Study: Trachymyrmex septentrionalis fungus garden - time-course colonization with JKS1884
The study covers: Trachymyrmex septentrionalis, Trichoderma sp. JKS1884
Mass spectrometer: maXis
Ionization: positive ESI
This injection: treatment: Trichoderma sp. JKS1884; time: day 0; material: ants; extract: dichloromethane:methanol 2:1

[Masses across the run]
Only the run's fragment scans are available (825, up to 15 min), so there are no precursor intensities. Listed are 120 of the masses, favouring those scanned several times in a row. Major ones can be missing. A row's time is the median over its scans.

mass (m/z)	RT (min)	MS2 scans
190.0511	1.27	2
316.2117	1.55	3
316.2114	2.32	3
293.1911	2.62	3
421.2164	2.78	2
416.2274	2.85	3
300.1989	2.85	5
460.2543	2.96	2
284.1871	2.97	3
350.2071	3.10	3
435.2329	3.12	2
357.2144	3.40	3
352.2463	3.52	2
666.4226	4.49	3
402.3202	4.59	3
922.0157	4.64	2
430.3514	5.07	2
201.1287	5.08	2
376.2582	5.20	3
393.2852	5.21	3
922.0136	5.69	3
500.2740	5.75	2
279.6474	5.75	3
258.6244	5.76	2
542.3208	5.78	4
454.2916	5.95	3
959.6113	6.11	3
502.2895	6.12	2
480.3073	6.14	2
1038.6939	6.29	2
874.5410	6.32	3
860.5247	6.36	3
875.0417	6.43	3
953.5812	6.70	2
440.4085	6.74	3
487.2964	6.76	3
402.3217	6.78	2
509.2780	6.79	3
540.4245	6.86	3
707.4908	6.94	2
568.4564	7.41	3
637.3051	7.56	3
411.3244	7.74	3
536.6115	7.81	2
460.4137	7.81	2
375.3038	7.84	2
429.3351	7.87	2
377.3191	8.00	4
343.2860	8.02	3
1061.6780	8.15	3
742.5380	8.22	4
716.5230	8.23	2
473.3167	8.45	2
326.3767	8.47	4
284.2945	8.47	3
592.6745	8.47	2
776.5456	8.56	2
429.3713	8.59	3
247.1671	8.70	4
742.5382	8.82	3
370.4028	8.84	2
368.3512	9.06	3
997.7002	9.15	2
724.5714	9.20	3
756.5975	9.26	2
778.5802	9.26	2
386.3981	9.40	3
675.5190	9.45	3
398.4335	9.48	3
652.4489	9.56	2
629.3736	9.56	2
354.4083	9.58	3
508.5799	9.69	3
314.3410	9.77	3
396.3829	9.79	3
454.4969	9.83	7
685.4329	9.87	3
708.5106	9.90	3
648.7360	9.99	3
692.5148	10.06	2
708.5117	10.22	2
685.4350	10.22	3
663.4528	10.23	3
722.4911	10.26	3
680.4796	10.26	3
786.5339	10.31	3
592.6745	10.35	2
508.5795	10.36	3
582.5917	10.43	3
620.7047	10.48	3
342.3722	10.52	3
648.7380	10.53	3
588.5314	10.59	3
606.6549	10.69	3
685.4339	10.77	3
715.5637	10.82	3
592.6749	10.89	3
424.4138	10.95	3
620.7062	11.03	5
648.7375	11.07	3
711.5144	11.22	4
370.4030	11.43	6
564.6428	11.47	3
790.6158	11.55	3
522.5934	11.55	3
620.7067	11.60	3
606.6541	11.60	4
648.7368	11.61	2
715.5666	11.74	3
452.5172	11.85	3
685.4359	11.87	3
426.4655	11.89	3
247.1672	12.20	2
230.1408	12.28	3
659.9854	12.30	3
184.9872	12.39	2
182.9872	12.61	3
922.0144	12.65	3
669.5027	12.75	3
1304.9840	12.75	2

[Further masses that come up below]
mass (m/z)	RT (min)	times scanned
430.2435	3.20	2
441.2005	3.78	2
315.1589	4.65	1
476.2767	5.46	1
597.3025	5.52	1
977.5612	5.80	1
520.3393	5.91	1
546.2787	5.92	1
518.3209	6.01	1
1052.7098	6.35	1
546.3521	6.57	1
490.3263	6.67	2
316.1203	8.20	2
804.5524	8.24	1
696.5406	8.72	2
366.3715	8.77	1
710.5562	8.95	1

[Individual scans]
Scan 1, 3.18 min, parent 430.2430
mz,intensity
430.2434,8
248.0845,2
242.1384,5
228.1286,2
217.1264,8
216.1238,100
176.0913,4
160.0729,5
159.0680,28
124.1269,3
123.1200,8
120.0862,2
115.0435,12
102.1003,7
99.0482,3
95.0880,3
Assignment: Tentatively COC(=O)CCC(=O)OCCN1C(C)(C)CC(OC(=O)CCC(=O)OC)CC1(C)C (C21H35NO8, [M+H]+). A better scan would help confirm this. Estimated probability 0.61.
Fragment ions:
159.0680 C10H9NO+•
216.1238 C10H18NO4+
242.1384 C12H20NO4+
430.2434 C21H36NO8+ (precursor)
Possible structures for C21H35NO8 [M+H]+ (probability):
0.61 COC(=O)CCC(=O)OCCN1C(C)(C)CC(OC(=O)CCC(=O)OC)CC1(C)C
0.39 other

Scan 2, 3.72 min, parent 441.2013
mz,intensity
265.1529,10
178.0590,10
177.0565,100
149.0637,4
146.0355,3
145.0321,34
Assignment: Neutral formula C24H28N2O6 ([M+H]+); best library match Diferuloyl putrescine, SMILES COc1cc(C=CC(=O)NCCCCNC(=O)C=Cc2ccc(O)c(OC)c2)ccc1O. Regioisomers cannot be ruled out by MS2. Belongs to Benzenoids / Phenols.
Fragment ions:
177.0565 C10H9O3+ feruloyl acylium

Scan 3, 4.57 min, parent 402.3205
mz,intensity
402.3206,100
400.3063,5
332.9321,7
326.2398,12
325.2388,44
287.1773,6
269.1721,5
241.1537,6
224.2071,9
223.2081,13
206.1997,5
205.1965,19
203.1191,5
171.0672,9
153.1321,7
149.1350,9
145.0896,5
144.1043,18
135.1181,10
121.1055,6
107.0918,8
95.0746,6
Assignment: A weak lead: CAR 15:0;O, C22H43NO5, [M+H]+.

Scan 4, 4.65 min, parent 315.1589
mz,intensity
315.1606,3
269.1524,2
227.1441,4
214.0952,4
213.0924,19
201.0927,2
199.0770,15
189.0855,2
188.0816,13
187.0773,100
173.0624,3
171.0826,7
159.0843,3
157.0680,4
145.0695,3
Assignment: Tentatively CC(=O)c1ccc2c(c1)C(=O)CC1C(C)(C(=O)O)CCCC21C (C19H22O4, [M+H]+). Estimated probability 0.60. Class: Prenol lipids.
Fragment ions:
187.0773 C12H11O2+
199.0770 C13H11O2+
213.0924 C14H13O2+
315.1606 C19H23O4+ (precursor)
Possible structures for C19H22O4 [M+H]+ (probability):
0.60 CC(=O)c1ccc2c(c1)C(=O)CC1C(C)(C(=O)O)CCCC21C
0.40 other

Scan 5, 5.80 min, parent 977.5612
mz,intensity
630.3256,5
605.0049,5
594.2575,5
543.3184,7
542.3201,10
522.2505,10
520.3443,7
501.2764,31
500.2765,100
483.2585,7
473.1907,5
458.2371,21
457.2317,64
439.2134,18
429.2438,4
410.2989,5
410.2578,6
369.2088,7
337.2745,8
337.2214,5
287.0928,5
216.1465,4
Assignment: A weak lead: LPE 18:2, C23H44NO7P, [2M+Na]+. Another ion of the same compound would help confirm this. Estimated probability 0.58.

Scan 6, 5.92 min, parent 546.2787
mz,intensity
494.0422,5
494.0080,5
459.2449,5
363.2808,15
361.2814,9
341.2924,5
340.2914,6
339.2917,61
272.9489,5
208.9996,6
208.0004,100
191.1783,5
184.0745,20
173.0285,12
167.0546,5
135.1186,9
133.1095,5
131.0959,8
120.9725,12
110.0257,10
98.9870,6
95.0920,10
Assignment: Likely the lipid LPS 18:1 (C24H46NO9P, [M+Na]+). Estimated probability 0.75.
Fragment ions:
135.1186 C10H15+
339.2917 C21H39O3+

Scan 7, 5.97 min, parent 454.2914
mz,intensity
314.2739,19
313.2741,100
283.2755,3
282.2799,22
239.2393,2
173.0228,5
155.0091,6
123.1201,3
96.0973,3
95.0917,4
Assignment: Level 3: LPE 16:0 | C21H44NO7P | [M+H]+.
Fragment ions:
173.0228 C3H10O6P+
282.2799 C18H36NO+
313.2741 C19H37O3+

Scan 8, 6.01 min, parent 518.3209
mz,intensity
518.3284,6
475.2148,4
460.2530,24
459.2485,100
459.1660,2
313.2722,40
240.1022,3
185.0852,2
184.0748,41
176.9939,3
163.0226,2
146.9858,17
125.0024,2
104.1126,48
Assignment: A weak lead: LPC 16:0, C24H50NO7P, [M+Na]+. Estimated probability 0.67.
Fragment ions:
146.9858 C4H4O4P+
459.2485 C21H41NaO7P+ (loss of C3H9N)
518.3284 C24H50NNaO7P+ (precursor)

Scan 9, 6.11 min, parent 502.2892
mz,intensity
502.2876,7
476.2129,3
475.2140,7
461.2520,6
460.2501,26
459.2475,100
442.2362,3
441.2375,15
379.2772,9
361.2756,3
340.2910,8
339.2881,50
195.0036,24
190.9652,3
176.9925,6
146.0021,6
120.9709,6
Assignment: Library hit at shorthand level: LPE 18:1 | C23H46NO7P | [M+Na]+. Class: lysophosphatidylethanolamine.
Fragment ions:
176.9925 C3H7NaO5P+
195.0036 C3H9NaO6P+
339.2881 C19H40NaO3+
441.2375 C21H39NaO6P+ (loss of C2H7NO)
442.2362 C20H38NNaO6P+ (loss of C3H8O)
459.2475 C21H41NaO7P+ (loss of C2H5N)
502.2876 C23H46NNaO7P+ (precursor)

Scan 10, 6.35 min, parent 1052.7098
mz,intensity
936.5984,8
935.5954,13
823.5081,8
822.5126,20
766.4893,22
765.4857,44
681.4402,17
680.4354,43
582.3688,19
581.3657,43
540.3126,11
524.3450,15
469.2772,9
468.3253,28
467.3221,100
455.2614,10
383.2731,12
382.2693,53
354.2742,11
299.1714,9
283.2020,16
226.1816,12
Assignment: Tentatively CCCCCCCC(=O)NC(C)(CC)C(=O)NCC(=O)NC(C(=O)NC(C)(C)C(=O)NCC(=O)NCC(=O)NC(C(=O)NC(C)(C)C(=O)NCC(=O)NC(C(=O)NC(CO)CC(C)C)C(C)CC)C(C)C)C(C)C or a related isomer (C51H93N11O12, [M+H]+). Estimated probability 0.52. Class: Polypeptides.
Fragment ions:
226.1816 C13H24NO2+
935.5954 C45H79N10O11+
936.5984 C44H78N11O11+
Possible structures for C51H93N11O12 [M+H]+ (probability):
0.31 CCCCCCCC(=O)NC(C)(CC)C(=O)NCC(=O)NC(C(=O)NC(C)(C)C(=O)NCC(=O)NCC(=O)NC(C(=O)NC(C)(C)C(=O)NCC(=O)NC(C(=O)NC(CO)CC(C)C)C(C)CC)C(C)C)C(C)C
0.04 Hypocrin NPDG G, CCCCCCCC(=O)NC(C)(C)C(=O)NCC(=O)NC(CC(C)C)C(=O)NC(C)(C)C(=O)NCC(=O)NCC(=O)NC(C(=O)NC(C)(C)C(=O)NCC(=O)NC(C(=O)NC(CO)CC(C)C)C(C)CC)C(C)C
0.65 other

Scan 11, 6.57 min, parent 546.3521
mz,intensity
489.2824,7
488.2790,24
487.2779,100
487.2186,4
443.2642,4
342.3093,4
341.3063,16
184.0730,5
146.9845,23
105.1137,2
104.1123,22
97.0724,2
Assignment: A weak lead: LPC 18:0, C26H54NO7P, [M+Na]+.

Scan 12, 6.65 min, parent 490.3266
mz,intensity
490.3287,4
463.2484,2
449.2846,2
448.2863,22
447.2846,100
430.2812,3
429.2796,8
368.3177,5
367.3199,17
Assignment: Likely the lipid LPE O-18:0 (C23H50NO6P, [M+Na]+). Estimated probability 0.81.
Fragment ions:
367.3199 C21H44NaO3+
447.2846 C21H45NaO6P+ (loss of C2H5N)
490.3287 C23H50NNaO6P+ (precursor)

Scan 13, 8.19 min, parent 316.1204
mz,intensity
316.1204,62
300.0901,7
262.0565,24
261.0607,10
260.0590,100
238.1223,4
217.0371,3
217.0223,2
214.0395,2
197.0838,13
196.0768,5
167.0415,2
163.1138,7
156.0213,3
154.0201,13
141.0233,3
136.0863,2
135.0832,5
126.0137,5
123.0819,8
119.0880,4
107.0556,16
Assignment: Tentatively Bumetrizole, Cc1cc(-n2nc3ccc(Cl)cc3n2)c(O)c(C(C)(C)C)c1 (C17H18ClN3O, [M+H]+). Estimated probability 0.57. Class: Azoles. A better scan would help confirm this.
Fragment ions:
123.0819 C8H11O+
196.0768 C13H10NO+
197.0838 C10H14ClN2+
260.0590 C13H11ClN3O+ (loss of C4H8)
300.0901 C16H15ClN3O+ (loss of CH4)
316.1204 C17H19ClN3O+ (precursor)
Possible structures for C17H18ClN3O [M+H]+ (probability):
0.57 Bumetrizole, Cc1cc(-n2nc3ccc(Cl)cc3n2)c(O)c(C(C)(C)C)c1
0.43 other

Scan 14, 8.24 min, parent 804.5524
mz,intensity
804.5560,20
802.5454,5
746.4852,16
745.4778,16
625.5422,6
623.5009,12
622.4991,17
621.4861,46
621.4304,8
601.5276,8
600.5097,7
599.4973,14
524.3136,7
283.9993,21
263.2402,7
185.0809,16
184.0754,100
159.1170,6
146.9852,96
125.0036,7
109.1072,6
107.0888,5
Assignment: A weak lead: PC 38:7, C46H78NO8P, [M+H]+. Estimated probability 0.61.
Fragment ions:
146.9852 C4H4O4P+
159.1170 C12H15+
524.3136 C28H47NO6P+
621.4304 C36H62O6P+
804.5560 C46H79NO8P+ (precursor)

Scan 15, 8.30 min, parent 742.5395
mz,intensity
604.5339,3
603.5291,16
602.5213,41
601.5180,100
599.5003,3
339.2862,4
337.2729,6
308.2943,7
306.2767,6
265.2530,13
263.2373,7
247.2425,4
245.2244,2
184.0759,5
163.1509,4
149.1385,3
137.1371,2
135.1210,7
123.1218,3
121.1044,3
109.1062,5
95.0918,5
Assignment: Level 3: PE 36:3 | C41H76NO8P | [M+H]+. Sum composition; the individual chains are not resolved.
Fragment ions:
247.2425 C18H31+
263.2373 C18H31O+
265.2530 C18H33O+
308.2943 C20H38NO+

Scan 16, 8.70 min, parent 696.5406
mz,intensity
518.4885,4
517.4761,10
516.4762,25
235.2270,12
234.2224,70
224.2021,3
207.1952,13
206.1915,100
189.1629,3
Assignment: A weak lead: HexCer 34:3;O2, C40H73NO8, [M+H]+. Estimated probability 0.60.
Fragment ions:
206.1915 C14H24N+
234.2224 C16H28N+
517.4761 C38H61+

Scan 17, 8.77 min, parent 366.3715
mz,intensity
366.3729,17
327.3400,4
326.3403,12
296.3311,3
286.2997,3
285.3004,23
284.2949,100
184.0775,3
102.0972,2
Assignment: [M+H]+ of C24H47NO; probably N-cyclohexyloctadecanamide, CCCCCCCCCCCCCCCCCC(=O)NC1CCCCC1 or a near isomer. A better scan would help confirm this. Estimated probability 0.73.
Fragment ions:
284.2949 C18H38NO+ (loss of C6H10)
366.3729 C24H48NO+ (precursor)

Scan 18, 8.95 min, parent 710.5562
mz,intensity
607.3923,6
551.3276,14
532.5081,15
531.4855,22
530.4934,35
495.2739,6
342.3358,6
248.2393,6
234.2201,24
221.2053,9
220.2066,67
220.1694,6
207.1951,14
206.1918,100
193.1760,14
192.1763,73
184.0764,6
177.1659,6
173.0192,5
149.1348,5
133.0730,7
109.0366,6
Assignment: A weak lead: HexCer 35:3;O2, C41H75NO8, [M+H]+. Estimated probability 0.64.
Fragment ions:
177.1659 C13H21+
184.0764 C12H10NO+
192.1763 C13H22N+
206.1918 C14H24N+
220.1694 C14H22NO+
220.2066 C15H26N+
248.2393 C17H30N+
532.5081 C35H66NO2+

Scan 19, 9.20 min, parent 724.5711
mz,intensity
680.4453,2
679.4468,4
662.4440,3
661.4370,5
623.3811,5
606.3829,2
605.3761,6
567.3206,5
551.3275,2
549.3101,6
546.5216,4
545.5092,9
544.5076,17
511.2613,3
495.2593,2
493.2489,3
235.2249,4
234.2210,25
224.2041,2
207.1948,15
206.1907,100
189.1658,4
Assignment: A weak lead: HexCer 36:3;O2, C42H77NO8, [M+H]+. Estimated probability 0.65.
Fragment ions:
189.1658 C14H21+
206.1907 C14H24N+
545.5092 C40H65+

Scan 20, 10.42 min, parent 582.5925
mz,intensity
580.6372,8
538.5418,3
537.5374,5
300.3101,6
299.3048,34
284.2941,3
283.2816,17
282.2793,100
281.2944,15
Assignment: Tentatively N-[2-(hexadecanoylamino)ethyl]octadecanamide, CCCCCCCCCCCCCCCCCC(=O)NCCNC(=O)CCCCCCCCCCCCCCC or a related isomer (C36H72N2O2, [M+NH4]+). A better scan would help confirm this. Estimated probability 0.67.
Fragment ions:
282.2793 C18H36NO+
537.5374 C34H69N2O2+ (loss of C2H7N)

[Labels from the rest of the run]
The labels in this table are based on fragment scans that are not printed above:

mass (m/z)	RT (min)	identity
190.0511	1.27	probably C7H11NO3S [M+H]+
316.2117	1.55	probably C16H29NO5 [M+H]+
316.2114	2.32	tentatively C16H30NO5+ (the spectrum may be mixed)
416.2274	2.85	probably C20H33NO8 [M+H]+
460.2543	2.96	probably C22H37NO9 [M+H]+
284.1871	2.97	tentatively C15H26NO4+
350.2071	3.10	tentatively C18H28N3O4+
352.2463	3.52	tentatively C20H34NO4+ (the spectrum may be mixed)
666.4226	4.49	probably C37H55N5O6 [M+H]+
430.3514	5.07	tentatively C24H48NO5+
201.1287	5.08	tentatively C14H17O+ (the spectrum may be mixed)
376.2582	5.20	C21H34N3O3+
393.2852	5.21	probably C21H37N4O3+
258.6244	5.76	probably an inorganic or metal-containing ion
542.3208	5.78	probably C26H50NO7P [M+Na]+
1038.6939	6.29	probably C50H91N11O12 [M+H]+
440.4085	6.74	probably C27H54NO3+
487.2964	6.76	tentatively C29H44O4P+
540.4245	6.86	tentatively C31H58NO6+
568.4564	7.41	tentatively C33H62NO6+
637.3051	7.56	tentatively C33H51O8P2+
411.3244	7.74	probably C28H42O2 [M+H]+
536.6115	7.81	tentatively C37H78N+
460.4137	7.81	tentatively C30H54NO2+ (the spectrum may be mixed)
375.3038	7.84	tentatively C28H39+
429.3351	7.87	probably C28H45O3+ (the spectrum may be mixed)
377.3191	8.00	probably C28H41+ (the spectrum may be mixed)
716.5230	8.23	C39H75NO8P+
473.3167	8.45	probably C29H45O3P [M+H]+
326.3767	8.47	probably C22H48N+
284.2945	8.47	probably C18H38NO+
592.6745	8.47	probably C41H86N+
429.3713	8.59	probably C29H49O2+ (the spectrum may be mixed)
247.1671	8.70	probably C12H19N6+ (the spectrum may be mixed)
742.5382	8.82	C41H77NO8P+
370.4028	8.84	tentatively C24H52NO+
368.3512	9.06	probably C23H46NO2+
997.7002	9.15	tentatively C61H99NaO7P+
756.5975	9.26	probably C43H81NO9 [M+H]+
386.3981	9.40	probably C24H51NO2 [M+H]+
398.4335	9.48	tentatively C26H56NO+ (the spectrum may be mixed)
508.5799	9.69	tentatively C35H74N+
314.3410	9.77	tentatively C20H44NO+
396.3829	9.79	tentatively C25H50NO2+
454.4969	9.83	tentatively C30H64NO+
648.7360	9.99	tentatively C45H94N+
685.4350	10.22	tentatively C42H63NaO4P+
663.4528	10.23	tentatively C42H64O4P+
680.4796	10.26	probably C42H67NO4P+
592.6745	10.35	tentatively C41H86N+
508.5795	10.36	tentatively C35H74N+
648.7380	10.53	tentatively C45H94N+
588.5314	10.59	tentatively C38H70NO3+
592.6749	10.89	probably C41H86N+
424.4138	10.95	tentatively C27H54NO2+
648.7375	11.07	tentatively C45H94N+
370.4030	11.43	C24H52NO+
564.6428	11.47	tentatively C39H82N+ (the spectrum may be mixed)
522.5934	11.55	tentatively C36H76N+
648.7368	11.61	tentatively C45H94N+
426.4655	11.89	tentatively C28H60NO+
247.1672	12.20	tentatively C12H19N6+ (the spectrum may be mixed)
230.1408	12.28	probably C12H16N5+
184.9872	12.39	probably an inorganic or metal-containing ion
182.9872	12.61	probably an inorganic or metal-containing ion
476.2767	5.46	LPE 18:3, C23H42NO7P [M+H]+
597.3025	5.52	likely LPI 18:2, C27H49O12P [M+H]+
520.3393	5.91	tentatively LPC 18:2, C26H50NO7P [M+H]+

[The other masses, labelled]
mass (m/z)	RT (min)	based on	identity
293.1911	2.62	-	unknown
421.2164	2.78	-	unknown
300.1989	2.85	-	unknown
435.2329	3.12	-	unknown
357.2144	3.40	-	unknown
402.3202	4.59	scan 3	tentatively CAR 15:0;O, C22H43NO5 [M+H]+
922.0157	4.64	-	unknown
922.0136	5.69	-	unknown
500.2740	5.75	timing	probably [M+Na]+ of the molecule that gives 977.5612 (tentatively LPE 18:2)
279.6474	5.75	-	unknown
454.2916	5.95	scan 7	LPE 16:0, C21H44NO7P [M+H]+
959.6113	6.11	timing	probably [2M+H]+ of the molecule that gives 502.2895 (putatively LPE 18:1)
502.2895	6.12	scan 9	putatively LPE 18:1, C23H46NO7P [M+Na]+
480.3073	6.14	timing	probably [M+H]+ of the molecule that gives 502.2895 (putatively LPE 18:1)
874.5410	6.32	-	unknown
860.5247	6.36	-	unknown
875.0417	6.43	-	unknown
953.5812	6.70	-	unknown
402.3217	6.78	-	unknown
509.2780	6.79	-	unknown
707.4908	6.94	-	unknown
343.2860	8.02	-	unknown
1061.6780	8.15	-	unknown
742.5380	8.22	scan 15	PE 36:3, C41H76NO8P [M+H]+
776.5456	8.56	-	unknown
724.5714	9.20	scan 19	tentatively HexCer 36:3;O2, C42H77NO8 [M+H]+
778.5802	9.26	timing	probably [M+Na]+ of the molecule that gives 756.5975 (C43H81NO9)
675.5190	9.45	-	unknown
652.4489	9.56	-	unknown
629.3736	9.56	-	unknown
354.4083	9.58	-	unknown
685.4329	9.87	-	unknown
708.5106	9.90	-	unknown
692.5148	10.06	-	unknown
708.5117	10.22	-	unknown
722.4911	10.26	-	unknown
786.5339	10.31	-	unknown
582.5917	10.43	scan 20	tentatively N-[2-(hexadecanoylamino)ethyl]octadecanamide or an isomer, C36H72N2O2 [M+NH4]+, usually a lab contaminant
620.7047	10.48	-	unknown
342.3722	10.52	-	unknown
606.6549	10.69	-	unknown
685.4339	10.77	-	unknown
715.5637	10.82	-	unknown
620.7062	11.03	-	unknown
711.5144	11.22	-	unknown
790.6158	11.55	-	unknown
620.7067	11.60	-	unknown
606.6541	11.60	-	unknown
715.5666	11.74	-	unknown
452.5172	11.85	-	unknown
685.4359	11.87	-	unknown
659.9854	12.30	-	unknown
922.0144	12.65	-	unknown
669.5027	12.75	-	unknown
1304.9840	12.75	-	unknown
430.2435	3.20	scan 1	tentatively COC(=O)CCC(=O)OCCN1C(C)(C)CC(OC(=O)CCC(=O)OC)CC1(C)C, C21H35NO8 [M+H]+, usually a lab contaminant
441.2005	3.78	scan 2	putatively Diferuloyl putrescine, C24H28N2O6 [M+H]+
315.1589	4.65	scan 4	tentatively CC(=O)c1ccc2c(c1)C(=O)CC1C(C)(C(=O)O)CCCC21C, C19H22O4 [M+H]+
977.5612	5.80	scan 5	tentatively LPE 18:2, C23H44NO7P [2M+Na]+
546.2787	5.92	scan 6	likely LPS 18:1, C24H46NO9P [M+Na]+
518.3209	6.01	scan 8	tentatively LPC 16:0, C24H50NO7P [M+Na]+
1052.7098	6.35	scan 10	tentatively CCCCCCCC(=O)NC(C)(CC)C(=O)NCC(=O)NC(C(=O)NC(C)(C)C(=O)NCC(=O)NCC(=O)NC(C(=O)NC(C)(C)C(=O)NCC(=O)NC(C(=O)NC(CO)CC(C)C)C(C)CC)C(C)C)C(C)C or an isomer, C51H93N11O12 [M+H]+
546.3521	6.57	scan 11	tentatively LPC 18:0, C26H54NO7P [M+Na]+
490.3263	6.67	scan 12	likely LPE O-18:0, C23H50NO6P [M+Na]+
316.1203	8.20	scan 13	tentatively Bumetrizole, C17H18ClN3O [M+H]+, usually a lab contaminant
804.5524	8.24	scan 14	tentatively PC 38:7, C46H78NO8P [M+H]+
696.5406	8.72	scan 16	tentatively HexCer 34:3;O2, C40H73NO8 [M+H]+
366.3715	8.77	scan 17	likely N-cyclohexyloctadecanamide or an isomer, C24H47NO [M+H]+, usually a lab contaminant
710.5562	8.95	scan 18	tentatively HexCer 35:3;O2, C41H75NO8 [M+H]+

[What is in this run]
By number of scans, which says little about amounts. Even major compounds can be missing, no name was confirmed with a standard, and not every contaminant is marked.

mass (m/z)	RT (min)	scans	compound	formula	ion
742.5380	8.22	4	PE 36:3	C41H76NO8P	[M+H]+
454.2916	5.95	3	LPE 16:0	C21H44NO7P	[M+H]+
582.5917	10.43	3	tentatively N-[2-(hexadecanoylamino)ethyl]octadecanamide or an isomer, usually a lab contaminant	C36H72N2O2	[M+NH4]+
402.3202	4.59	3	tentatively CAR 15:0;O	C22H43NO5	[M+H]+
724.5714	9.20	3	tentatively HexCer 36:3;O2	C42H77NO8	[M+H]+
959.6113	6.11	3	putatively LPE 18:1	C23H46NO7P	probably [2M+H]+
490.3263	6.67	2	likely LPE O-18:0	C23H50NO6P	[M+Na]+
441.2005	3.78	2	putatively Diferuloyl putrescine	C24H28N2O6	[M+H]+
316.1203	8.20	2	tentatively Bumetrizole, usually a lab contaminant	C17H18ClN3O	[M+H]+
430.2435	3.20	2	tentatively COC(=O)CCC(=O)OCCN1C(C)(C)CC(OC(=O)CCC(=O)OC)CC1(C)C, usually a lab contaminant	C21H35NO8	[M+H]+
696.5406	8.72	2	tentatively HexCer 34:3;O2	C40H73NO8	[M+H]+
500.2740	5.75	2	tentatively LPE 18:2	C23H44NO7P	probably [M+Na]+
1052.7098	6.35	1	tentatively CCCCCCCC(=O)NC(C)(CC)C(=O)NCC(=O)NC(C(=O)NC(C)(C)C(=O)NCC(=O)NCC(=O)NC(C(=O)NC(C)(C)C(=O)NCC(=O)NC(C(=O)NC(CO)CC(C)C)C(C)CC)C(C)C)C(C)C or an isomer	C51H93N11O12	[M+H]+
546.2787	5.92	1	likely LPS 18:1	C24H46NO9P	[M+Na]+
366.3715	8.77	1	likely N-cyclohexyloctadecanamide or an isomer, usually a lab contaminant	C24H47NO	[M+H]+
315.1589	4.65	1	tentatively CC(=O)c1ccc2c(c1)C(=O)CC1C(C)(C(=O)O)CCCC21C	C19H22O4	[M+H]+
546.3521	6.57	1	tentatively LPC 18:0	C26H54NO7P	[M+Na]+
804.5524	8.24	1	tentatively PC 38:7	C46H78NO8P	[M+H]+
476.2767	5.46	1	LPE 18:3	C23H42NO7P	[M+H]+
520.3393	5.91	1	tentatively LPC 18:2	C26H50NO7P	[M+H]+
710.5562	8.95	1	tentatively HexCer 35:3;O2	C41H75NO8	[M+H]+
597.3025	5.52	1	likely LPI 18:2	C27H49O12P	[M+H]+
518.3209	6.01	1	tentatively LPC 16:0	C24H50NO7P	[M+Na]+